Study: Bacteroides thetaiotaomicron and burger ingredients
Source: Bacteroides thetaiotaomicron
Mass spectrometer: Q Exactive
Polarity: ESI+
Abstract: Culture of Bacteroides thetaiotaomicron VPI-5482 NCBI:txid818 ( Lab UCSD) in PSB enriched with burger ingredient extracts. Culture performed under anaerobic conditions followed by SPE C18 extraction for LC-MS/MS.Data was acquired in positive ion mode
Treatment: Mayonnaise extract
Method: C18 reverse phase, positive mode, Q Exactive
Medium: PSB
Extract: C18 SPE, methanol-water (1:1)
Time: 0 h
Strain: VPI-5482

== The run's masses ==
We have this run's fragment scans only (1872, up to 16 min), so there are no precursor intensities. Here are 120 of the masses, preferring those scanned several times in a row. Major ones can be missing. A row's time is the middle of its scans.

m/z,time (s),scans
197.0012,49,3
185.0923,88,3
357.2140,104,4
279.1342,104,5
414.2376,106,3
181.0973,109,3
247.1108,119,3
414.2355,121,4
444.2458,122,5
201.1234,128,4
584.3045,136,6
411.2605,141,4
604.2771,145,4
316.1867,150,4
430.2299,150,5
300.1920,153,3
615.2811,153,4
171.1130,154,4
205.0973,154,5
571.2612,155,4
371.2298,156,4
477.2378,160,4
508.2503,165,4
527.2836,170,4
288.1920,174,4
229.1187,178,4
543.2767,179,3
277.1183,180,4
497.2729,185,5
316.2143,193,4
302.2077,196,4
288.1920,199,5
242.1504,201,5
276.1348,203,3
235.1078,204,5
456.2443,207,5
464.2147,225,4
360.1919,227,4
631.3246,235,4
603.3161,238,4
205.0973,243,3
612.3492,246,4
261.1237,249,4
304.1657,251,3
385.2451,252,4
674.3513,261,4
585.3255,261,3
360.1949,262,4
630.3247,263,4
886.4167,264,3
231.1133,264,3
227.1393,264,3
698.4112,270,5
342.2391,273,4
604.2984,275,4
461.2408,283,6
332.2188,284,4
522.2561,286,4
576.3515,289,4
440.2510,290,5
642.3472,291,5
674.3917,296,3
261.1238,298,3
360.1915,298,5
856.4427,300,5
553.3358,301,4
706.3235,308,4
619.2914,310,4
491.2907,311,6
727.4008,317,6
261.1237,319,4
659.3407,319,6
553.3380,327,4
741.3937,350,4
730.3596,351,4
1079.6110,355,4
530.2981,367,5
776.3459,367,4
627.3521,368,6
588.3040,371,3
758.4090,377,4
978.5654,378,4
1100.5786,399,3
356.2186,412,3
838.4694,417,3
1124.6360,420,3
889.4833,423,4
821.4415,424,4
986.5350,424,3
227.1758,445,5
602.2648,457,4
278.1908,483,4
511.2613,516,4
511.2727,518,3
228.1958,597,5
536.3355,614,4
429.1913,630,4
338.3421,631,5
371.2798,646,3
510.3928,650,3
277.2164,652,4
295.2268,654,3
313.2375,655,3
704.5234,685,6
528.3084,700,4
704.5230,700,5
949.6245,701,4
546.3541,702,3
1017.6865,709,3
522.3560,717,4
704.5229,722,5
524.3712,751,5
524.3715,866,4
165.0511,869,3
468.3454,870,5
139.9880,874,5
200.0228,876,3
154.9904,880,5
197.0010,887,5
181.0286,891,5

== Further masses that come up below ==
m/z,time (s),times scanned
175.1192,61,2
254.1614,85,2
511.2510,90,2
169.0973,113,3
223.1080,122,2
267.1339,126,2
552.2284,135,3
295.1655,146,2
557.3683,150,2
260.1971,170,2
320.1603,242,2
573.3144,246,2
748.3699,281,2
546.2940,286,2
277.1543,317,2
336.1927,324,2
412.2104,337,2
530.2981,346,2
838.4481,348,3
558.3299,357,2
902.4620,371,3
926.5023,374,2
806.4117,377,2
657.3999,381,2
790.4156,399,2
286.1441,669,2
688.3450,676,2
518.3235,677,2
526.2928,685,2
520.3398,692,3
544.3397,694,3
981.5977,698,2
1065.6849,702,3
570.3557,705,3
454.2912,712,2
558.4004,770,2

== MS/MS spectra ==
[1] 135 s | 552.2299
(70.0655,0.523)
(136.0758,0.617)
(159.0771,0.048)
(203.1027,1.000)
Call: [M+H]+ of C24H33N5O10; a weak lead is CC(NC(=O)C(N)CC(=O)O)C(=O)NC(Cc1ccc(O)cc1)C(=O)N1CCCC1C(=O)NC(CO)C(=O)O or something close to it.
Annotated peaks: m/z 70.0655 C4H8N+; m/z 136.0758 C8H10NO+; m/z 159.0771 C6H11N2O3+; m/z 203.1027 C8H15N2O4+
Possible structures for C24H33N5O10 [M+H]+ (probability): CC(NC(=O)C(N)CC(=O)O)C(=O)NC(Cc1ccc(O)cc1)C(=O)N1CCCC1C(=O)NC(CO)C(=O)O 0.24; NCC(=O)NC(CCC(=O)O)C(=O)NC(Cc1ccc(O)cc1)C(=O)N1CCCC1C(=O)NC(CO)C(=O)O (in silico) 0.03; none of these 0.73

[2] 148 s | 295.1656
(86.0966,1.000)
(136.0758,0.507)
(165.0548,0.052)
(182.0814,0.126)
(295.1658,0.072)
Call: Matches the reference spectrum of Ile-Tyr. Formula C15H22N2O4, ion [M+H]+, structure C(Cc1ccc(O)cc1)(NC(=O)C(N)C(C)CC)C(=O)O. Isomers are not excluded.
Annotated peaks: m/z 86.0966 C5H12N+; m/z 136.0758 C8H10NO+ (C7H13NO3 lost); m/z 165.0548 C9H9O3+ (C6H14N2O lost); m/z 182.0814 C9H12NO3+ (C6H11NO lost); m/z 295.1658 C15H23N2O4+ precursor

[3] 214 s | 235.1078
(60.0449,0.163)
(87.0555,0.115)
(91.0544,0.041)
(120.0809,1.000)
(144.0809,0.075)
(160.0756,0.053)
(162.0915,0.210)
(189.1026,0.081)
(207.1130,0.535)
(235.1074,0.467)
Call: [M+H]+ of C12H14N2O3; a weak lead is CYCLO(-PHE-SER), O=C1NC(Cc2ccccc2)C(=O)NC1CO or something close to it. Likely class: Carboxylic acids and derivatives.
Annotated peaks: m/z 60.0449 C2H6NO+ (C10H9NO2 lost); m/z 87.0555 C3H7N2O+ (C9H8O2 lost); m/z 91.0544 C7H7+ (C5H8N2O3 lost); m/z 120.0809 C8H10N+ (C4H5NO3 lost); m/z 144.0809 C10H10N+ (C2H5NO3 lost); m/z 160.0756 C10H10NO+ (C2H5NO2 lost); m/z 162.0915 C10H12NO+ (C2H3NO2 lost); m/z 189.1026 C11H13N2O+ (CH2O2 lost); m/z 207.1130 C11H15N2O2+ (CO lost); m/z 235.1074 C12H15N2O3+ precursor

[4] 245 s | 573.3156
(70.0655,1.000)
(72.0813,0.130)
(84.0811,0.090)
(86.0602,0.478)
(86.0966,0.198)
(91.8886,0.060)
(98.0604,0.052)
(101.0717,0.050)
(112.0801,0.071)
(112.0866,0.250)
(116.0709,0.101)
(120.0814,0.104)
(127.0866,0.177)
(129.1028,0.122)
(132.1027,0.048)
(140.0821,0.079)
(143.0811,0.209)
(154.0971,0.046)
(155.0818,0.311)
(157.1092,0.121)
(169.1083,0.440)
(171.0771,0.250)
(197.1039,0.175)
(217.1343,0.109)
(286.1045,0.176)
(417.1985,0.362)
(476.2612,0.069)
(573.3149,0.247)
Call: [M+H]+ of C27H40N8O6; a weak lead is NC(N)=NCCCC(N)C(=O)NCC(=O)N1CCCC1C(=O)NC(Cc1ccccc1)C(=O)N1CCCC1C(=O)O or something close to it.
Annotated peaks: m/z 70.0655 C4H8N+; m/z 72.0813 C4H10N+; m/z 84.0811 C5H10N+; m/z 86.0602 C4H8NO+; m/z 86.0966 C5H12N+; m/z 98.0604 C5H8NO+; m/z 101.0717 C4H9N2O+; m/z 112.0866 C5H10N3+; m/z 116.0709 C5H10NO2+; m/z 120.0814 C8H10N+; m/z 127.0866 C6H11N2O+; m/z 129.1028 C6H13N2O+; m/z 132.1027 C6H14NO2+; m/z 140.0821 C6H10N3O+; m/z 143.0811 C6H11N2O2+; m/z 154.0971 C7H12N3O+; m/z 155.0818 C7H11N2O2+; m/z 157.1092 C6H13N4O+; m/z 169.1083 C7H13N4O+; m/z 171.0771 C7H11N2O3+; m/z 197.1039 C8H13N4O2+; m/z 217.1343 C13H17N2O+; m/z 417.1985 C18H25N8O4+ (C9H16O2 lost); m/z 476.2612 C22H34N7O5+ (C5H7NO lost); m/z 573.3149 C27H41N8O6+ precursor
Possible structures for C27H40N8O6 [M+H]+ (probability): NC(N)=NCCCC(N)C(=O)NCC(=O)N1CCCC1C(=O)NC(Cc1ccccc1)C(=O)N1CCCC1C(=O)O 0.42; none of these 0.58

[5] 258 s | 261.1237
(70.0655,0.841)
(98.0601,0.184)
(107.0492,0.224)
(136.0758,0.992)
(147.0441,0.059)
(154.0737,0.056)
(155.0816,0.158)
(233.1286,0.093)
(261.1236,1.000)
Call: [M+H]+ of cyclo(tyrosyl-prolyl) (C14H16N2O3); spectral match. O=C1C(Cc2ccc(O)cc2)N=C(O)C2CCCN12 No standard was run, so an isomer is possible.
Annotated peaks: m/z 70.0655 C4H8N+ pyrrolinium (proline/pyrrolidine immonium); m/z 98.0601 C5H8NO+ (C9H9NO2 lost); m/z 107.0492 C7H7O+ hydroxybenzyl; m/z 136.0758 C8H10NO+ tyrosine immonium; m/z 147.0441 C9H7O2+ (C5H10N2O lost); m/z 155.0816 C7H11N2O2+ (C7H6O lost); m/z 233.1286 C13H17N2O2+ (CO lost); m/z 261.1236 C14H17N2O3+ precursor

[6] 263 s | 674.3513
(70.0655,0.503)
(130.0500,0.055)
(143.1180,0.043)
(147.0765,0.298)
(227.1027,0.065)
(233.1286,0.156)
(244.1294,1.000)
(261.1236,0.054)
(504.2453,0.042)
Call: [M+H]+ of C32H47N7O9; a weak lead is CC(N)C(=O)NC(C(=O)N1CCCC1C(=O)NC(Cc1ccc(O)cc1)C(=O)N1CCCC1C(=O)NC(CCC(N)=O)C(=O)O)C(C)C or something close to it. Likely class: Carboxylic acids and derivatives.
Annotated peaks: m/z 70.0655 C4H8N+; m/z 130.0500 C5H8NO3+; m/z 143.1180 C7H15N2O+; m/z 147.0765 C5H11N2O3+; m/z 227.1027 C10H15N2O4+; m/z 233.1286 C13H17N2O2+; m/z 244.1294 C10H18N3O4+; m/z 261.1236 C14H17N2O3+; m/z 504.2453 C24H34N5O7+ (C8H14N2O2 lost)
Possible structures for C32H47N7O9 [M+H]+ (probability): CC(N)C(=O)NC(C(=O)N1CCCC1C(=O)NC(Cc1ccc(O)cc1)C(=O)N1CCCC1C(=O)NC(CCC(N)=O)C(=O)O)C(C)C 0.37; none of these 0.63

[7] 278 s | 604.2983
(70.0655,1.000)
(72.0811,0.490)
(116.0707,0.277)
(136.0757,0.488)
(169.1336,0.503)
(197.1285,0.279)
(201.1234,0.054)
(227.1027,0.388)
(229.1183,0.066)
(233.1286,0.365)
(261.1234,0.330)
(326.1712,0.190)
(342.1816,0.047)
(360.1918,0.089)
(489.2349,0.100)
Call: [M+H]+ of C29H41N5O9; a weak lead is beta-casochemotide-1, CC(C)C(NC(=O)C1CCCN1C(=O)C(N)Cc1ccc(O)cc1)C(=O)NC(CCC(=O)O)C(=O)N1CCCC1C(=O)O or something close to it. Likely class: Polypeptides.
Annotated peaks: m/z 70.0655 C4H8N+; m/z 72.0811 C4H10N+; m/z 116.0707 C5H10NO2+; m/z 136.0757 C8H10NO+; m/z 169.1336 C9H17N2O+; m/z 197.1285 C10H17N2O2+; m/z 201.1234 C9H17N2O3+; m/z 227.1027 C10H15N2O4+; m/z 229.1183 C10H17N2O4+; m/z 233.1286 C13H17N2O2+; m/z 261.1234 C14H17N2O3+; m/z 326.1712 C15H24N3O5+; m/z 342.1816 C19H24N3O3+; m/z 360.1918 C19H26N3O4+; m/z 489.2349 C24H33N4O7+ (C5H9NO2 lost)
Possible structures for C29H41N5O9 [M+H]+ (probability): beta-casochemotide-1, CC(C)C(NC(=O)C1CCCN1C(=O)C(N)Cc1ccc(O)cc1)C(=O)NC(CCC(=O)O)C(=O)N1CCCC1C(=O)O 0.50; none of these 0.50

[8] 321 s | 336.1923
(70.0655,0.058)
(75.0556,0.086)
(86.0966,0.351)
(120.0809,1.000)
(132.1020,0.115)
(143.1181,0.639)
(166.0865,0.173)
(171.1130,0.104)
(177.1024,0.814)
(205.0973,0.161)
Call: [M+H]+ of C17H25N3O4; a weak lead is Gly-Leu-Phe, CC(C)CC(NC(=O)CN)C(=O)NC(Cc1ccccc1)C(=O)O or something close to it.
Annotated peaks: m/z 70.0655 C4H8N+; m/z 75.0556 C2H7N2O+; m/z 86.0966 C5H12N+; m/z 120.0809 C8H10N+; m/z 132.1020 C6H14NO2+; m/z 143.1181 C7H15N2O+ (C10H11NO3 lost); m/z 166.0865 C9H12NO2+ (C8H14N2O2 lost); m/z 171.1130 C8H15N2O2+ (C9H11NO2 lost); m/z 177.1024 C10H13N2O+ (C7H13NO3 lost); m/z 205.0973 C11H13N2O2+ (C6H13NO2 lost)
Possible structures for C17H25N3O4 [M+H]+ (probability): Gly-Leu-Phe, CC(C)CC(NC(=O)CN)C(=O)NC(Cc1ccccc1)C(=O)O 0.29; Gly-Phe-Leu, CC(C)CC(NC(=O)C(Cc1ccccc1)NC(=O)CN)C(=O)O 0.05; Gly-Phe-Ile, CCC(C)C(NC(=O)C(Cc1ccccc1)NC(=O)CN)C(=O)O 0.05; Gly-Ile-Phe, CCC(C)C(NC(=O)CN)C(=O)NC(Cc1ccccc1)C(=O)O 0.05; none of these 0.56

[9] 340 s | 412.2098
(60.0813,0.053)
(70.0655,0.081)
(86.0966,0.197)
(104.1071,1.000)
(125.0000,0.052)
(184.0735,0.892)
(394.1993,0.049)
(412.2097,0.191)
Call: Tentatively the lipid LPC 9:1;O (C17H34NO8P, [M+H]+).
Annotated peaks: m/z 60.0813 C3H10N+; m/z 70.0655 C4H8N+; m/z 86.0966 C5H12N+; m/z 104.1071 C5H14NO+; m/z 125.0000 C2H6O4P+; m/z 184.0735 C5H15NO4P+; m/z 394.1993 C17H33NO7P+ (H2O lost); m/z 412.2097 C17H35NO8P+ precursor

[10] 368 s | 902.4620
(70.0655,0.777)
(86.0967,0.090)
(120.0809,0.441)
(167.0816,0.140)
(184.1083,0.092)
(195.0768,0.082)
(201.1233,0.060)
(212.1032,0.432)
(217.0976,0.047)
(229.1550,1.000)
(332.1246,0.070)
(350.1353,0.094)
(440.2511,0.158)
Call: [M+H]+ of C42H63N9O13; a weak lead is CCC(C)C(NC(=O)C1CCCN1C(=O)C(CC(N)=O)NC(=O)C1CCCN1C(=O)C(NC(=O)C(CC(=O)O)NC(=O)C(CO)NC(=O)C(N)Cc1ccccc1)C(C)CC)C(=O)O or something close to it. Likely class: Peptidomimetics.
Annotated peaks: m/z 70.0655 C4H8N+; m/z 86.0967 C5H12N+; m/z 120.0809 C8H10N+; m/z 167.0816 C8H11N2O2+; m/z 184.1083 C8H14N3O2+; m/z 195.0768 C9H11N2O3+; m/z 201.1233 C9H17N2O3+; m/z 212.1032 C9H14N3O3+; m/z 217.0976 C12H13N2O2+; m/z 229.1550 C11H21N2O3+
Possible structures for C42H63N9O13 [M+H]+ (probability): CCC(C)C(NC(=O)C1CCCN1C(=O)C(CC(N)=O)NC(=O)C1CCCN1C(=O)C(NC(=O)C(CC(=O)O)NC(=O)C(CO)NC(=O)C(N)Cc1ccccc1)C(C)CC)C(=O)O 0.28; CCC(C)C(NC(=O)C(CC(=O)O)NC(=O)C(CO)NC(=O)C(N)Cc1ccccc1)C(=O)N1CCCC1C(=O)NC(CC(N)=O)C(=O)N1CCCC1C(=O)NC(CC(C)C)C(=O)O (in silico) 0.03; none of these 0.69

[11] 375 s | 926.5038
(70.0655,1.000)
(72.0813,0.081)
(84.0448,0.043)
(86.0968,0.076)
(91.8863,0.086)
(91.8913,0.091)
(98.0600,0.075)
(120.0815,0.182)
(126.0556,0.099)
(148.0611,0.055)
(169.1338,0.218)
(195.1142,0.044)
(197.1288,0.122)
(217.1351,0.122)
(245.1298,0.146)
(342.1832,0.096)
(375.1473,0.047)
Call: [M+H]+ of C45H67N9O12; a weak lead is CCC(C)C(NC(=O)C(Cc1ccccc1)NC(=O)C1CCCN1C(=O)C1CCCN1C(=O)C(N)C(C)C)C(=O)NC(CCC(N)=O)C(=O)N1CCCC1C(=O)NC(CCC(=O)O)C(=O)O or something close to it.
Annotated peaks: m/z 70.0655 C4H8N+; m/z 72.0813 C4H10N+; m/z 84.0448 C4H6NO+; m/z 86.0968 C5H12N+; m/z 98.0600 C5H8NO+; m/z 120.0815 C8H10N+; m/z 126.0556 C6H8NO2+; m/z 169.1338 C9H17N2O+; m/z 197.1288 C10H17N2O2+; m/z 245.1298 C14H17N2O2+
Possible structures for C45H67N9O12 [M+H]+ (probability): CCC(C)C(NC(=O)C(Cc1ccccc1)NC(=O)C1CCCN1C(=O)C1CCCN1C(=O)C(N)C(C)C)C(=O)NC(CCC(N)=O)C(=O)N1CCCC1C(=O)NC(CCC(=O)O)C(=O)O 0.15; CC(C)CC(NC(=O)C(Cc1ccccc1)NC(=O)C1CCCN1C(=O)C1CCCN1C(=O)C(N)C(C)C)C(=O)NC(CCC(N)=O)C(=O)N1CCCC1C(=O)NC(CCC(=O)O)C(=O)O (in silico) 0.04; none of these 0.81

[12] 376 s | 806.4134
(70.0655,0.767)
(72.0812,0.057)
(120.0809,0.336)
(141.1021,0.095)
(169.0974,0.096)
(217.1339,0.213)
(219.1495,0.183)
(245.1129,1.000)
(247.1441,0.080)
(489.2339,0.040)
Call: Likely CC(NC(=O)C(NC(=O)C(N)Cc1ccccc1)C(C)C)C(=O)N1CCCC1C(=O)NC(Cc1ccccc1)C(=O)N1CCCC1C(=O)NC(CCC(=O)O)C(=O)O or a close isomer (C41H55N7O10, [M+H]+). Likely class: Carboxylic acids and derivatives.
Annotated peaks: m/z 70.0655 C4H8N+; m/z 72.0812 C4H10N+; m/z 120.0809 C8H10N+; m/z 141.1021 C7H13N2O+; m/z 169.0974 C8H13N2O2+; m/z 217.1339 C13H17N2O+; m/z 219.1495 C13H19N2O+; m/z 245.1129 C10H17N2O5+; m/z 247.1441 C14H19N2O2+; m/z 489.2339 C24H33N4O7+

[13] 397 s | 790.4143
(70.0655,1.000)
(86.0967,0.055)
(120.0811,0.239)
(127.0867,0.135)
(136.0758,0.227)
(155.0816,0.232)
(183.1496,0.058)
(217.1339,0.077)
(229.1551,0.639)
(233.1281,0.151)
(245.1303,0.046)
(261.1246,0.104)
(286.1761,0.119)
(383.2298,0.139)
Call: [M+H]+ of C41H55N7O9; a weak lead is CCC(C)C(NC(=O)C1CCCN1C(=O)CNC(=O)C1CCCN1C(=O)C(Cc1ccccc1)NC(=O)C1CCCN1C(=O)C(N)Cc1ccc(O)cc1)C(=O)O or something close to it.
Annotated peaks: m/z 70.0655 C4H8N+; m/z 86.0967 C5H12N+; m/z 120.0811 C8H10N+; m/z 127.0867 C6H11N2O+; m/z 136.0758 C8H10NO+; m/z 155.0816 C7H11N2O2+; m/z 183.1496 C10H19N2O+; m/z 217.1339 C13H17N2O+; m/z 229.1551 C11H21N2O3+; m/z 233.1281 C13H17N2O2+; m/z 261.1246 C14H17N2O3+; m/z 286.1761 C13H24N3O4+; m/z 383.2298 C18H31N4O5+

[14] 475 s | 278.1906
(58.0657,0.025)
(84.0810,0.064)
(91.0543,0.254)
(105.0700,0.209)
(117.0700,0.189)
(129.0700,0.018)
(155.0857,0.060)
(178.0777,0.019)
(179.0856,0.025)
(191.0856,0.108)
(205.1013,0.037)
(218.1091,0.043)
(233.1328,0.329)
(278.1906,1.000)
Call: [M+H]+, C20H23N, CN(C)CCC=C1c2ccccc2CCc2ccccc21, Amitriptyline [level 2]. Compound class: Dibenzocycloheptenes.
Annotated peaks: m/z 58.0657 C3H8N+ dimethyliminium; m/z 84.0810 C5H10N+ (C15H14 lost); m/z 91.0543 C7H7+ benzyl/tropylium; m/z 105.0700 C8H9+ (C12H15N lost); m/z 117.0700 C9H9+ (C11H15N lost); m/z 129.0700 C10H9+ (C10H15N lost); m/z 155.0857 C12H11+ (C8H13N lost); m/z 179.0856 C14H11+ (C6H13N lost); m/z 191.0856 C15H11+ (C5H13N lost); m/z 205.1013 C16H13+ (C4H11N lost); m/z 218.1091 C17H14+•; m/z 233.1328 C18H17+ (C2H7N lost); m/z 278.1906 C20H24N+ precursor

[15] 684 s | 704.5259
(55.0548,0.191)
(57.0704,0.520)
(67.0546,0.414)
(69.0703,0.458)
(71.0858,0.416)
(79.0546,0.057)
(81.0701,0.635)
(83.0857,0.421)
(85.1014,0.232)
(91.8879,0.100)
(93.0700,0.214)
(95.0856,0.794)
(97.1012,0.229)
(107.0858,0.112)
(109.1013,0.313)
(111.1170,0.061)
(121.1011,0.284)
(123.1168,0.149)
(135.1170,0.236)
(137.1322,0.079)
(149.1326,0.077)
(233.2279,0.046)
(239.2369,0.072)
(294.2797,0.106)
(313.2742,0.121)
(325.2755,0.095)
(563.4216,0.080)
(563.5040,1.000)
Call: Fragments are those of a phosphatidylethanolamine. Mass fits PE 33:1, C38H74NO8P, as [M+H]+.
Annotated peaks: m/z 55.0548 C4H7+; m/z 57.0704 C4H9+; m/z 67.0546 C5H7+; m/z 69.0703 C5H9+; m/z 71.0858 C5H11+; m/z 79.0546 C6H7+; m/z 81.0701 C6H9+; m/z 83.0857 C6H11+; m/z 85.1014 C6H13+; m/z 93.0700 C7H9+; m/z 95.0856 C7H11+; m/z 97.1012 C7H13+; m/z 107.0858 C8H11+; m/z 109.1013 C8H13+; m/z 111.1170 C8H15+; m/z 121.1011 C9H13+; m/z 123.1168 C9H15+; m/z 135.1170 C10H15+; m/z 137.1322 C10H17+; m/z 149.1326 C11H17+; m/z 239.2369 C16H31O+; m/z 294.2797 C19H36NO+; m/z 313.2742 C19H37O3+; m/z 325.2755 C20H37O3+; m/z 563.5040 C36H67O4+ (C2H8NO4P lost)

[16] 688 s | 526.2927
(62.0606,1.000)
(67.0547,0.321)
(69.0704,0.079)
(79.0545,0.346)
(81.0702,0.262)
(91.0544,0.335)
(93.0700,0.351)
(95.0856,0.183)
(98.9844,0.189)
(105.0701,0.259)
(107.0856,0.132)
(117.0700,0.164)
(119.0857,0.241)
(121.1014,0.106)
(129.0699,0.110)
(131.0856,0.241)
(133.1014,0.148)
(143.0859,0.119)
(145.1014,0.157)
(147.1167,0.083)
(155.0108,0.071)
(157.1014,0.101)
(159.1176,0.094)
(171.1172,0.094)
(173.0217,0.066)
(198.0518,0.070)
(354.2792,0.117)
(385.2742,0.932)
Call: Level 3: LPE 22:6 | C27H44NO7P | [M+H]+. The chain is known only by its carbons and double bonds.
Annotated peaks: m/z 62.0606 C2H8NO+; m/z 67.0547 C5H7+; m/z 69.0704 C5H9+; m/z 79.0545 C6H7+; m/z 81.0702 C6H9+; m/z 91.0544 C7H7+; m/z 93.0700 C7H9+; m/z 95.0856 C7H11+; m/z 98.9844 H4O4P+; m/z 105.0701 C8H9+; m/z 107.0856 C8H11+; m/z 117.0700 C9H9+; m/z 119.0857 C9H11+; m/z 121.1014 C9H13+; m/z 129.0699 C10H9+; m/z 131.0856 C10H11+; m/z 133.1014 C10H13+; m/z 143.0859 C11H11+; m/z 145.1014 C11H13+; m/z 147.1167 C11H15+; m/z 155.0108 C3H8O5P+; m/z 157.1014 C12H13+; m/z 159.1176 C12H15+; m/z 171.1172 C13H15+; m/z 173.0217 C3H10O6P+; m/z 198.0518 C5H13NO5P+; m/z 354.2792 C24H36NO+ (C3H9O6P lost); m/z 385.2742 C25H37O3+ (C2H8NO4P lost)

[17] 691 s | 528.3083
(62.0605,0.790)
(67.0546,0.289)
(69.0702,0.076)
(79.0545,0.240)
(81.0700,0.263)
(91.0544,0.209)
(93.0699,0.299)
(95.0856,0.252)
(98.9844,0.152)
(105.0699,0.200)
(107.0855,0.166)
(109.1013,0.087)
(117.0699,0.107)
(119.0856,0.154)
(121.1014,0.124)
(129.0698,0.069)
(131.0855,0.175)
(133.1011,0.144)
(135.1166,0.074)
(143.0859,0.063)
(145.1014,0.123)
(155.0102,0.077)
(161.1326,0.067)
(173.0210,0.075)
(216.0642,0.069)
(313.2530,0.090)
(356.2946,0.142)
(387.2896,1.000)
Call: lysophosphatidylethanolamine; LPE 22:5; C27H46NO7P; [M+H]+. The chain is known only by its carbons and double bonds.
Annotated peaks: m/z 62.0605 C2H8NO+; m/z 67.0546 C5H7+; m/z 69.0702 C5H9+; m/z 79.0545 C6H7+; m/z 81.0700 C6H9+; m/z 91.0544 C7H7+; m/z 93.0699 C7H9+; m/z 95.0856 C7H11+; m/z 98.9844 H4O4P+; m/z 105.0699 C8H9+; m/z 107.0855 C8H11+; m/z 109.1013 C8H13+; m/z 117.0699 C9H9+; m/z 119.0856 C9H11+; m/z 121.1014 C9H13+; m/z 129.0698 C10H9+; m/z 131.0855 C10H11+; m/z 133.1011 C10H13+; m/z 135.1166 C10H15+; m/z 143.0859 C11H11+; m/z 145.1014 C11H13+; m/z 155.0102 C3H8O5P+; m/z 161.1326 C12H17+; m/z 173.0210 C3H10O6P+; m/z 216.0642 C5H15NO6P+; m/z 313.2530 C22H33O+; m/z 356.2946 C24H38NO+ (C3H9O6P lost); m/z 387.2896 C25H39O3+ (C2H8NO4P lost)

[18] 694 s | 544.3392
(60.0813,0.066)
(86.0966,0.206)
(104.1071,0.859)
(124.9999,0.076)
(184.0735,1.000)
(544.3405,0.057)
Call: Fragments are those of a lysophosphatidylcholine. Mass fits LPC 20:4, C28H50NO7P, as [M+H]+.
Annotated peaks: m/z 60.0813 C3H10N+; m/z 86.0966 C5H12N+; m/z 104.1071 C5H14NO+; m/z 124.9999 C2H6O4P+; m/z 184.0735 C5H15NO4P+; m/z 544.3405 C28H51NO7P+ precursor

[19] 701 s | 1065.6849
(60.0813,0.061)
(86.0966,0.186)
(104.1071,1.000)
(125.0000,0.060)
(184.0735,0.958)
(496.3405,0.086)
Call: Lipid LPC 18:1 (C26H52NO7P, [2M+Na]+); chains and positions are not fixed. This ion alone may not settle the call.
Annotated peaks: m/z 60.0813 C3H10N+; m/z 86.0966 C5H12N+; m/z 104.1071 C5H14NO+

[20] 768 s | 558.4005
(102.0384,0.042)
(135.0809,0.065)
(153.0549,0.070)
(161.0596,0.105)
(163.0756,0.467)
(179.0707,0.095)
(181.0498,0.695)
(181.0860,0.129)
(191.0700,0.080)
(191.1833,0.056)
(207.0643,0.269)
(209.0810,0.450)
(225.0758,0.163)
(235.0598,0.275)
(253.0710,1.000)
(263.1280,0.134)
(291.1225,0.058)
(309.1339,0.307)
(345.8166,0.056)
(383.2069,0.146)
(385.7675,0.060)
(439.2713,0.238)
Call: [M+NH4]+ of C30H52O8; a weak lead is tetrapentyl cyclohexane-1,2,4,5-tetracarboxylate, CCCCCOC(=O)C1CC(C(=O)OCCCCC)C(C(=O)OCCCCC)CC1C(=O)OCCCCC or something close to it. Likely class: Carboxylic acids and derivatives.
Annotated peaks: m/z 135.0809 C9H11O+; m/z 153.0549 C8H9O3+; m/z 161.0596 C10H9O2+; m/z 163.0756 C10H11O2+; m/z 179.0707 C10H11O3+; m/z 181.0498 C9H9O4+; m/z 181.0860 C10H13O3+; m/z 191.0700 C11H11O3+; m/z 209.0810 C11H13O4+; m/z 225.0758 C11H13O5+; m/z 235.0598 C12H11O5+; m/z 253.0710 C12H13O6+; m/z 263.1280 C15H19O4+; m/z 291.1225 C16H19O5+

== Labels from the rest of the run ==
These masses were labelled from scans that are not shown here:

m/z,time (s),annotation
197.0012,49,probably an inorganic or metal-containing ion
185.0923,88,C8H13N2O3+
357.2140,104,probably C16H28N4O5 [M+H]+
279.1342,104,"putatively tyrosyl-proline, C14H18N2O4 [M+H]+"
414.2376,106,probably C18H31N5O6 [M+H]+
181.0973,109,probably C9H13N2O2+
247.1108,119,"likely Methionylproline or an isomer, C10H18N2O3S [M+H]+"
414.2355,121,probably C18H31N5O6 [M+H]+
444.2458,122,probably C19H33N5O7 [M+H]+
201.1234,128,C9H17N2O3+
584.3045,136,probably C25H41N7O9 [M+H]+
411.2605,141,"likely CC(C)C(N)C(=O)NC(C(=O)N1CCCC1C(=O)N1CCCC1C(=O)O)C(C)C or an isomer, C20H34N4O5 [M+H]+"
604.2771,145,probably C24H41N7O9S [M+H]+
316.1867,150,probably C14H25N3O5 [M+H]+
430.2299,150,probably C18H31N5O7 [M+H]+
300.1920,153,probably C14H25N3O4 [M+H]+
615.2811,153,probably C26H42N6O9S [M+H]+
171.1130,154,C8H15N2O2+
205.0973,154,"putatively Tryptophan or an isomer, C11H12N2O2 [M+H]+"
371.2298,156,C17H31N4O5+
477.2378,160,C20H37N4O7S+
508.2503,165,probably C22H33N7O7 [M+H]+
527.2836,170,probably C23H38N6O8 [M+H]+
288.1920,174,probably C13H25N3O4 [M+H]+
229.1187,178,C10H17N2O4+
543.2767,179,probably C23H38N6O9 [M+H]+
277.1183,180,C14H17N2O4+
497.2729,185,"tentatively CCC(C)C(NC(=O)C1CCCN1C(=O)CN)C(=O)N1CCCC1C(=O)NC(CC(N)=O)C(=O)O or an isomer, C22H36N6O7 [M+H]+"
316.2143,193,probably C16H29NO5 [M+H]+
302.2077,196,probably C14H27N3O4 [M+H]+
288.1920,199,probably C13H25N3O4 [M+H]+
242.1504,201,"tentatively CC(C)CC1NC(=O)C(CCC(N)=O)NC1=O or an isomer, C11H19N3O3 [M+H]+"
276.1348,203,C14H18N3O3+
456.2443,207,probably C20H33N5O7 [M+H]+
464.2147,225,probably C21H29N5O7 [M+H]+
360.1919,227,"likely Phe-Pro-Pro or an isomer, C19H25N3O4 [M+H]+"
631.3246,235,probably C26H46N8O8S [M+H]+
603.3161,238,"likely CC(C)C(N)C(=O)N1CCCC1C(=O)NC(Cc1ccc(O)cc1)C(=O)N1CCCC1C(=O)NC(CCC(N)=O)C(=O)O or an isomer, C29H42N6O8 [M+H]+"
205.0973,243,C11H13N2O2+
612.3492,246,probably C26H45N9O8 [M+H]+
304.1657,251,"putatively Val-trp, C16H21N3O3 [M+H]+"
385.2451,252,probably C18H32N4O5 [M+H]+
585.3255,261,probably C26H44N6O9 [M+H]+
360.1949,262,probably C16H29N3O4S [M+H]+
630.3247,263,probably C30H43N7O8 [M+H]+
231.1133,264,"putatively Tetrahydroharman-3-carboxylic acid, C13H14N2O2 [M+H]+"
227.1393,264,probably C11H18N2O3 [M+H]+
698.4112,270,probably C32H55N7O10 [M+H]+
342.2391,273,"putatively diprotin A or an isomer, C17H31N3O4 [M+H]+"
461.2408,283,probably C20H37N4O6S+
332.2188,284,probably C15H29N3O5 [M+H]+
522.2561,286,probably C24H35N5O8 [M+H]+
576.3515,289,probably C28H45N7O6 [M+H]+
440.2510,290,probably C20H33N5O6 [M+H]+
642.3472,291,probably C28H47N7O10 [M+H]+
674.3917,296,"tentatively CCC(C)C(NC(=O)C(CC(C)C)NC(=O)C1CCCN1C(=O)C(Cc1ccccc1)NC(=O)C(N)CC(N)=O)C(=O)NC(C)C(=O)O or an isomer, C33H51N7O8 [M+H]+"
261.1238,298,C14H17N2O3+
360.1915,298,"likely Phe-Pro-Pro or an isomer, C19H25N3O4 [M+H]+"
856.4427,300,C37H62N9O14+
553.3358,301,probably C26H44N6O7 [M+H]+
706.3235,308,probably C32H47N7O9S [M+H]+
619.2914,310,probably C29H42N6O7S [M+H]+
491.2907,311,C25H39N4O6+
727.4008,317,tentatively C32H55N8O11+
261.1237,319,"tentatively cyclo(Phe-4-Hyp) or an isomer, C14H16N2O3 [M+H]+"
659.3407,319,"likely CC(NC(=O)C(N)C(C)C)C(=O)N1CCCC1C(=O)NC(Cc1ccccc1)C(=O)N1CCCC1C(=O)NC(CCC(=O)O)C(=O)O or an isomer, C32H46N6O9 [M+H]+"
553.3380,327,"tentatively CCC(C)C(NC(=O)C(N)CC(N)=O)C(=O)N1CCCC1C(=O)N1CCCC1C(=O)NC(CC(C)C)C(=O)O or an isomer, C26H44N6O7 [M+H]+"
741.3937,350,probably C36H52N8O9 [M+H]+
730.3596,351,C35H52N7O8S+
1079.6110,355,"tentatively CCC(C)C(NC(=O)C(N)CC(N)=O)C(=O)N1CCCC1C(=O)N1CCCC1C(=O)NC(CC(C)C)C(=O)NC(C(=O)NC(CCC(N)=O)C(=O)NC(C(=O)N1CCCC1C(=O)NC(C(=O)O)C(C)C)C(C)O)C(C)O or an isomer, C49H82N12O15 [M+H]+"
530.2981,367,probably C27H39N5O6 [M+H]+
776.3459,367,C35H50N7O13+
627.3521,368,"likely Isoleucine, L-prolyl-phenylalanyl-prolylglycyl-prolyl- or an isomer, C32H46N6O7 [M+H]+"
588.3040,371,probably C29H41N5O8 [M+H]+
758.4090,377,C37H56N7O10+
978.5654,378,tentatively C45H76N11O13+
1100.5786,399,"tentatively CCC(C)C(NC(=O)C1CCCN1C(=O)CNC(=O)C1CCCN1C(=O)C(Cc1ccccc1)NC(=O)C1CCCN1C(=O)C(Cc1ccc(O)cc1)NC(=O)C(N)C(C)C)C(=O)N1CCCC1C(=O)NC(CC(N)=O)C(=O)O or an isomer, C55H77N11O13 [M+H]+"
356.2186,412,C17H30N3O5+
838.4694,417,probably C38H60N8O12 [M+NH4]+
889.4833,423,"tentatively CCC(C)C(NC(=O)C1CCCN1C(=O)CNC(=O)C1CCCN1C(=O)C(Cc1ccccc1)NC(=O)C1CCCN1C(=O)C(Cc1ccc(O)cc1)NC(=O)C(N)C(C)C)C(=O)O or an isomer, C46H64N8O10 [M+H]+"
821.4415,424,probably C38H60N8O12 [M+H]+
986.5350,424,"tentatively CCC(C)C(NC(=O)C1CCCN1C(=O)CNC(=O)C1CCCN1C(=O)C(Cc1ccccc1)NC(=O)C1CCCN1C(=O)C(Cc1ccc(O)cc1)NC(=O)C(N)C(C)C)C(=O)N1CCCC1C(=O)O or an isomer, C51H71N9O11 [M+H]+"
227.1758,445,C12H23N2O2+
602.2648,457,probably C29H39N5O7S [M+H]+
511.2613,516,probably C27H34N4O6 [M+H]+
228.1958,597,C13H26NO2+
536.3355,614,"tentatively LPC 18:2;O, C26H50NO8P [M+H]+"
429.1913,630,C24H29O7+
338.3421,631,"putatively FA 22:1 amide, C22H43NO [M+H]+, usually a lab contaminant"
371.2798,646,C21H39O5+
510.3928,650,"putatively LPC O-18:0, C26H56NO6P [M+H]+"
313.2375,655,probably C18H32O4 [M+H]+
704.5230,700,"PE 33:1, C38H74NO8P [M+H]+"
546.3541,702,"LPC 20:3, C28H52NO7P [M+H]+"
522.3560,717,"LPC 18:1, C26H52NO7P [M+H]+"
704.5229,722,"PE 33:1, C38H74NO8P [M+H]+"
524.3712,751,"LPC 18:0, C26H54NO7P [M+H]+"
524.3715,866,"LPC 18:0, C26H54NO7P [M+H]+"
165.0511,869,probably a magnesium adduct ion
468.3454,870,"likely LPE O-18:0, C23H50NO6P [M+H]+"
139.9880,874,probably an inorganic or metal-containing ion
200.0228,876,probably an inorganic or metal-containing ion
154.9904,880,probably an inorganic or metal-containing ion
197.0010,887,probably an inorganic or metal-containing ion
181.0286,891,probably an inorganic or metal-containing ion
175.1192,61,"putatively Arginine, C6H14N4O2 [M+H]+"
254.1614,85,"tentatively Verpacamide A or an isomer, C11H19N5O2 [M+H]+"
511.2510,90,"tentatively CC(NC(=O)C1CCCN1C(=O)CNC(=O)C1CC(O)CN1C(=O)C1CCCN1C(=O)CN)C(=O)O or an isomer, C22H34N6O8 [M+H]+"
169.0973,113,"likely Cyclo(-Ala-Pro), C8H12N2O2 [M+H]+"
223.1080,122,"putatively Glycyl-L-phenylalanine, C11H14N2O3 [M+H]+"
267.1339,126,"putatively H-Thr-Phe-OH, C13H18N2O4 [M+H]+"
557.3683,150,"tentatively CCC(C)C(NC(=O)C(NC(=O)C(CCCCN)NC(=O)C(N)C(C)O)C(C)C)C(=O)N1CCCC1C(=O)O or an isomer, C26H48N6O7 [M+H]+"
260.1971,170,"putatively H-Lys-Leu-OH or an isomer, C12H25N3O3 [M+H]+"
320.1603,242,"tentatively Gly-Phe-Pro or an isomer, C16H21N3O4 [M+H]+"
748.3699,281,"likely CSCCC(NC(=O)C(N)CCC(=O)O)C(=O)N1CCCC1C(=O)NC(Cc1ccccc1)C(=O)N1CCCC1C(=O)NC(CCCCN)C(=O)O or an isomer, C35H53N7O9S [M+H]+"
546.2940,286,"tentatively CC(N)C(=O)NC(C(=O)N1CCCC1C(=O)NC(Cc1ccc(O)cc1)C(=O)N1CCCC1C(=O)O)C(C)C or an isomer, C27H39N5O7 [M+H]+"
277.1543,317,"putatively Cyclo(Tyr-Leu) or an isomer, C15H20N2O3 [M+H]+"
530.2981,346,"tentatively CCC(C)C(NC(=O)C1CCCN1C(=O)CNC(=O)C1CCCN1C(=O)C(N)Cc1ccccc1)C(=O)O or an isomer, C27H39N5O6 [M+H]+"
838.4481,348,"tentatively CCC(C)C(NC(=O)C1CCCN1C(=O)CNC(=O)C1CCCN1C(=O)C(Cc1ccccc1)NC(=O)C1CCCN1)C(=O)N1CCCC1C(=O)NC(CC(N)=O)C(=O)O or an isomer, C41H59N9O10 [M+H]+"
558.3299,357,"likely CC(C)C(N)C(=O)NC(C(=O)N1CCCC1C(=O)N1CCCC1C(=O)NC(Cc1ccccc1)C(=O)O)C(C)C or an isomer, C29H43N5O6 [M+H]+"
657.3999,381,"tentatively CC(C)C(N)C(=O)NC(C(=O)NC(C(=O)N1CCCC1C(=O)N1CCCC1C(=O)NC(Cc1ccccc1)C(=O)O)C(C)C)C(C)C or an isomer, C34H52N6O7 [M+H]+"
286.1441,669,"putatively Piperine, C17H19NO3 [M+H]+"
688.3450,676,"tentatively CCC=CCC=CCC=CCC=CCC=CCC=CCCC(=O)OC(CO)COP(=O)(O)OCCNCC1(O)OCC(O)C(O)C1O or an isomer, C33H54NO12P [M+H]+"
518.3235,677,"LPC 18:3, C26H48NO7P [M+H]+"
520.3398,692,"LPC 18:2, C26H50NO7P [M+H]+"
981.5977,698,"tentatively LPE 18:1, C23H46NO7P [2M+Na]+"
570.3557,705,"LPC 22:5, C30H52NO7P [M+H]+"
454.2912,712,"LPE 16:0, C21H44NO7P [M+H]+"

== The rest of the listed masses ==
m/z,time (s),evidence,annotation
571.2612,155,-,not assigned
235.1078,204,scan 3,"tentatively CYCLO(-PHE-SER) or an isomer, C12H14N2O3 [M+H]+"
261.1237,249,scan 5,"putatively cyclo(tyrosyl-prolyl), C14H16N2O3 [M+H]+"
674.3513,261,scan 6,"tentatively CC(N)C(=O)NC(C(=O)N1CCCC1C(=O)NC(Cc1ccc(O)cc1)C(=O)N1CCCC1C(=O)NC(CCC(N)=O)C(=O)O)C(C)C or an isomer, C32H47N7O9 [M+H]+"
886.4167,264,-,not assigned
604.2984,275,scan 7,"tentatively beta-casochemotide-1 or an isomer, C29H41N5O9 [M+H]+"
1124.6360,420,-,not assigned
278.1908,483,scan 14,"putatively Amitriptyline, C20H23N [M+H]+"
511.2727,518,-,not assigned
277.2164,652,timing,probably [M+H-2H2O]+ of the molecule that gives 313.2375 (C18H32O4)
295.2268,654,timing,probably [M+H-H2O]+ of the molecule that gives 313.2375 (C18H32O4)
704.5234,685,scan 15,"PE 33:1, C38H74NO8P [M+H]+"
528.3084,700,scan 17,"LPE 22:5, C27H46NO7P [M+H]+"
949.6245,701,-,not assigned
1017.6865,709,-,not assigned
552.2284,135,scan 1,"tentatively CC(NC(=O)C(N)CC(=O)O)C(=O)NC(Cc1ccc(O)cc1)C(=O)N1CCCC1C(=O)NC(CO)C(=O)O or an isomer, C24H33N5O10 [M+H]+"
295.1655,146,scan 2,"putatively Ile-Tyr or an isomer, C15H22N2O4 [M+H]+"
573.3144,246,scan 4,"tentatively NC(N)=NCCCC(N)C(=O)NCC(=O)N1CCCC1C(=O)NC(Cc1ccccc1)C(=O)N1CCCC1C(=O)O or an isomer, C27H40N8O6 [M+H]+"
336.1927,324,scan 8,"tentatively Gly-Leu-Phe or an isomer, C17H25N3O4 [M+H]+"
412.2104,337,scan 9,"tentatively LPC 9:1;O, C17H34NO8P [M+H]+"
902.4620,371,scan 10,"tentatively CCC(C)C(NC(=O)C1CCCN1C(=O)C(CC(N)=O)NC(=O)C1CCCN1C(=O)C(NC(=O)C(CC(=O)O)NC(=O)C(CO)NC(=O)C(N)Cc1ccccc1)C(C)CC)C(=O)O or an isomer, C42H63N9O13 [M+H]+"
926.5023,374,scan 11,"tentatively CCC(C)C(NC(=O)C(Cc1ccccc1)NC(=O)C1CCCN1C(=O)C1CCCN1C(=O)C(N)C(C)C)C(=O)NC(CCC(N)=O)C(=O)N1CCCC1C(=O)NC(CCC(=O)O)C(=O)O or an isomer, C45H67N9O12 [M+H]+"
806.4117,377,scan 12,"likely CC(NC(=O)C(NC(=O)C(N)Cc1ccccc1)C(C)C)C(=O)N1CCCC1C(=O)NC(Cc1ccccc1)C(=O)N1CCCC1C(=O)NC(CCC(=O)O)C(=O)O or an isomer, C41H55N7O10 [M+H]+"
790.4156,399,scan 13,"tentatively CCC(C)C(NC(=O)C1CCCN1C(=O)CNC(=O)C1CCCN1C(=O)C(Cc1ccccc1)NC(=O)C1CCCN1C(=O)C(N)Cc1ccc(O)cc1)C(=O)O or an isomer, C41H55N7O9 [M+H]+"
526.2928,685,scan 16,"LPE 22:6, C27H44NO7P [M+H]+"
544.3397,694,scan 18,"LPC 20:4, C28H50NO7P [M+H]+"
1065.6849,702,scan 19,"likely LPC 18:1, C26H52NO7P [2M+Na]+"
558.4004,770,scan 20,"tentatively tetrapentyl cyclohexane-1,2,4,5-tetracarboxylate or an isomer, C30H52O8 [M+NH4]+, usually a lab contaminant"

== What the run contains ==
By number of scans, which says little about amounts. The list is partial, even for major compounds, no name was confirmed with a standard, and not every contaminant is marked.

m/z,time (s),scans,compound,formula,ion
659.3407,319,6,likely CC(NC(=O)C(N)C(C)C)C(=O)N1CCCC1C(=O)NC(Cc1ccccc1)C(=O)N1CCCC1C(=O)NC(CCC(=O)O)C(=O)O or an isomer,C32H46N6O9,[M+H]+
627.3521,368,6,"likely Isoleucine, L-prolyl-phenylalanyl-prolylglycyl-prolyl- or an isomer",C32H46N6O7,[M+H]+
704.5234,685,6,PE 33:1,C38H74NO8P,[M+H]+
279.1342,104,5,putatively tyrosyl-proline,C14H18N2O4,[M+H]+
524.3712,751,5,LPC 18:0,C26H54NO7P,[M+H]+
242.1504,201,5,tentatively CC(C)CC1NC(=O)C(CCC(N)=O)NC1=O or an isomer,C11H19N3O3,[M+H]+
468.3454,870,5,likely LPE O-18:0,C23H50NO6P,[M+H]+
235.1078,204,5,tentatively CYCLO(-PHE-SER) or an isomer,C12H14N2O3,[M+H]+
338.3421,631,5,"putatively FA 22:1 amide, usually a lab contaminant",C22H43NO,[M+H]+
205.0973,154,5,putatively Tryptophan or an isomer,C11H12N2O2,[M+H]+
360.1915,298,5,likely Phe-Pro-Pro or an isomer,C19H25N3O4,[M+H]+
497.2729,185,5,tentatively CCC(C)C(NC(=O)C1CCCN1C(=O)CN)C(=O)N1CCCC1C(=O)NC(CC(N)=O)C(=O)O or an isomer,C22H36N6O7,[M+H]+
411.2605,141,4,likely CC(C)C(N)C(=O)NC(C(=O)N1CCCC1C(=O)N1CCCC1C(=O)O)C(C)C or an isomer,C20H34N4O5,[M+H]+
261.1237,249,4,putatively cyclo(tyrosyl-prolyl),C14H16N2O3,[M+H]+
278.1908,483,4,putatively Amitriptyline,C20H23N,[M+H]+
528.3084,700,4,LPE 22:5,C27H46NO7P,[M+H]+
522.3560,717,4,LPC 18:1,C26H52NO7P,[M+H]+
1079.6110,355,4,tentatively CCC(C)C(NC(=O)C(N)CC(N)=O)C(=O)N1CCCC1C(=O)N1CCCC1C(=O)NC(CC(C)C)C(=O)NC(C(=O)NC(CCC(N)=O)C(=O)NC(C(=O)N1CCCC1C(=O)NC(C(=O)O)C(C)C)C(C)O)C(C)O or an isomer,C49H82N12O15,[M+H]+
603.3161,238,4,likely CC(C)C(N)C(=O)N1CCCC1C(=O)NC(Cc1ccc(O)cc1)C(=O)N1CCCC1C(=O)NC(CCC(N)=O)C(=O)O or an isomer,C29H42N6O8,[M+H]+
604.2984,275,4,tentatively beta-casochemotide-1 or an isomer,C29H41N5O9,[M+H]+
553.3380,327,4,tentatively CCC(C)C(NC(=O)C(N)CC(N)=O)C(=O)N1CCCC1C(=O)N1CCCC1C(=O)NC(CC(C)C)C(=O)O or an isomer,C26H44N6O7,[M+H]+
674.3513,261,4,tentatively CC(N)C(=O)NC(C(=O)N1CCCC1C(=O)NC(Cc1ccc(O)cc1)C(=O)N1CCCC1C(=O)NC(CCC(N)=O)C(=O)O)C(C)C or an isomer,C32H47N7O9,[M+H]+
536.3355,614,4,tentatively LPC 18:2;O,C26H50NO8P,[M+H]+
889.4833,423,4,tentatively CCC(C)C(NC(=O)C1CCCN1C(=O)CNC(=O)C1CCCN1C(=O)C(Cc1ccccc1)NC(=O)C1CCCN1C(=O)C(Cc1ccc(O)cc1)NC(=O)C(N)C(C)C)C(=O)O or an isomer,C46H64N8O10,[M+H]+
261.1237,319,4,tentatively cyclo(Phe-4-Hyp) or an isomer,C14H16N2O3,[M+H]+
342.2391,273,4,putatively diprotin A or an isomer,C17H31N3O4,[M+H]+
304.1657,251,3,putatively Val-trp,C16H21N3O3,[M+H]+
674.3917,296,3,tentatively CCC(C)C(NC(=O)C(CC(C)C)NC(=O)C1CCCN1C(=O)C(Cc1ccccc1)NC(=O)C(N)CC(N)=O)C(=O)NC(C)C(=O)O or an isomer,C33H51N7O8,[M+H]+
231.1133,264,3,putatively Tetrahydroharman-3-carboxylic acid,C13H14N2O2,[M+H]+
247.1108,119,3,likely Methionylproline or an isomer,C10H18N2O3S,[M+H]+
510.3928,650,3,putatively LPC O-18:0,C26H56NO6P,[M+H]+
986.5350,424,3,tentatively CCC(C)C(NC(=O)C1CCCN1C(=O)CNC(=O)C1CCCN1C(=O)C(Cc1ccccc1)NC(=O)C1CCCN1C(=O)C(Cc1ccc(O)cc1)NC(=O)C(N)C(C)C)C(=O)N1CCCC1C(=O)O or an isomer,C51H71N9O11,[M+H]+
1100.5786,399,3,tentatively CCC(C)C(NC(=O)C1CCCN1C(=O)CNC(=O)C1CCCN1C(=O)C(Cc1ccccc1)NC(=O)C1CCCN1C(=O)C(Cc1ccc(O)cc1)NC(=O)C(N)C(C)C)C(=O)N1CCCC1C(=O)NC(CC(N)=O)C(=O)O or an isomer,C55H77N11O13,[M+H]+
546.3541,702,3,LPC 20:3,C28H52NO7P,[M+H]+
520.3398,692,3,LPC 18:2,C26H50NO7P,[M+H]+
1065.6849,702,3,likely LPC 18:1,C26H52NO7P,[2M+Na]+
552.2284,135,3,tentatively CC(NC(=O)C(N)CC(=O)O)C(=O)NC(Cc1ccc(O)cc1)C(=O)N1CCCC1C(=O)NC(CO)C(=O)O or an isomer,C24H33N5O10,[M+H]+
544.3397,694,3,LPC 20:4,C28H50NO7P,[M+H]+
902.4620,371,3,tentatively CCC(C)C(NC(=O)C1CCCN1C(=O)C(CC(N)=O)NC(=O)C1CCCN1C(=O)C(NC(=O)C(CC(=O)O)NC(=O)C(CO)NC(=O)C(N)Cc1ccccc1)C(C)CC)C(=O)O or an isomer,C42H63N9O13,[M+H]+
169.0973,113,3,likely Cyclo(-Ala-Pro),C8H12N2O2,[M+H]+
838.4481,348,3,tentatively CCC(C)C(NC(=O)C1CCCN1C(=O)CNC(=O)C1CCCN1C(=O)C(Cc1ccccc1)NC(=O)C1CCCN1)C(=O)N1CCCC1C(=O)NC(CC(N)=O)C(=O)O or an isomer,C41H59N9O10,[M+H]+
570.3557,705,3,LPC 22:5,C30H52NO7P,[M+H]+
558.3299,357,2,likely CC(C)C(N)C(=O)NC(C(=O)N1CCCC1C(=O)N1CCCC1C(=O)NC(Cc1ccccc1)C(=O)O)C(C)C or an isomer,C29H43N5O6,[M+H]+
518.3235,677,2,LPC 18:3,C26H48NO7P,[M+H]+
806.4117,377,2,likely CC(NC(=O)C(NC(=O)C(N)Cc1ccccc1)C(C)C)C(=O)N1CCCC1C(=O)NC(Cc1ccccc1)C(=O)N1CCCC1C(=O)NC(CCC(=O)O)C(=O)O or an isomer,C41H55N7O10,[M+H]+
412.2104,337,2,tentatively LPC 9:1;O,C17H34NO8P,[M+H]+
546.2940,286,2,tentatively CC(N)C(=O)NC(C(=O)N1CCCC1C(=O)NC(Cc1ccc(O)cc1)C(=O)N1CCCC1C(=O)O)C(C)C or an isomer,C27H39N5O7,[M+H]+
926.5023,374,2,tentatively CCC(C)C(NC(=O)C(Cc1ccccc1)NC(=O)C1CCCN1C(=O)C1CCCN1C(=O)C(N)C(C)C)C(=O)NC(CCC(N)=O)C(=O)N1CCCC1C(=O)NC(CCC(=O)O)C(=O)O or an isomer,C45H67N9O12,[M+H]+
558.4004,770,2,"tentatively tetrapentyl cyclohexane-1,2,4,5-tetracarboxylate or an isomer, usually a lab contaminant",C30H52O8,[M+NH4]+
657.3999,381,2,tentatively CC(C)C(N)C(=O)NC(C(=O)NC(C(=O)N1CCCC1C(=O)N1CCCC1C(=O)NC(Cc1ccccc1)C(=O)O)C(C)C)C(C)C or an isomer,C34H52N6O7,[M+H]+
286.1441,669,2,putatively Piperine,C17H19NO3,[M+H]+
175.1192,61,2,putatively Arginine,C6H14N4O2,[M+H]+
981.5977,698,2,tentatively LPE 18:1,C23H46NO7P,[2M+Na]+
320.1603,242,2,tentatively Gly-Phe-Pro or an isomer,C16H21N3O4,[M+H]+
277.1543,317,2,putatively Cyclo(Tyr-Leu) or an isomer,C15H20N2O3,[M+H]+
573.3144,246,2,tentatively NC(N)=NCCCC(N)C(=O)NCC(=O)N1CCCC1C(=O)NC(Cc1ccccc1)C(=O)N1CCCC1C(=O)O or an isomer,C27H40N8O6,[M+H]+
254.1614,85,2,tentatively Verpacamide A or an isomer,C11H19N5O2,[M+H]+
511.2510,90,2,tentatively CC(NC(=O)C1CCCN1C(=O)CNC(=O)C1CC(O)CN1C(=O)C1CCCN1C(=O)CN)C(=O)O or an isomer,C22H34N6O8,[M+H]+
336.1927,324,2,tentatively Gly-Leu-Phe or an isomer,C17H25N3O4,[M+H]+
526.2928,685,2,LPE 22:6,C27H44NO7P,[M+H]+
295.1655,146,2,putatively Ile-Tyr or an isomer,C15H22N2O4,[M+H]+
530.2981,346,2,tentatively CCC(C)C(NC(=O)C1CCCN1C(=O)CNC(=O)C1CCCN1C(=O)C(N)Cc1ccccc1)C(=O)O or an isomer,C27H39N5O6,[M+H]+
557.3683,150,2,tentatively CCC(C)C(NC(=O)C(NC(=O)C(CCCCN)NC(=O)C(N)C(C)O)C(C)C)C(=O)N1CCCC1C(=O)O or an isomer,C26H48N6O7,[M+H]+
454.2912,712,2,LPE 16:0,C21H44NO7P,[M+H]+
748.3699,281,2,likely CSCCC(NC(=O)C(N)CCC(=O)O)C(=O)N1CCCC1C(=O)NC(Cc1ccccc1)C(=O)N1CCCC1C(=O)NC(CCCCN)C(=O)O or an isomer,C35H53N7O9S,[M+H]+
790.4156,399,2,tentatively CCC(C)C(NC(=O)C1CCCN1C(=O)CNC(=O)C1CCCN1C(=O)C(Cc1ccccc1)NC(=O)C1CCCN1C(=O)C(N)Cc1ccc(O)cc1)C(=O)O or an isomer,C41H55N7O9,[M+H]+
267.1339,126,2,putatively H-Thr-Phe-OH,C13H18N2O4,[M+H]+
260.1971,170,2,putatively H-Lys-Leu-OH or an isomer,C12H25N3O3,[M+H]+
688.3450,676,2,tentatively CCC=CCC=CCC=CCC=CCC=CCC=CCCC(=O)OC(CO)COP(=O)(O)OCCNCC1(O)OCC(O)C(O)C1O or an isomer,C33H54NO12P,[M+H]+
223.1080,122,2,putatively Glycyl-L-phenylalanine,C11H14N2O3,[M+H]+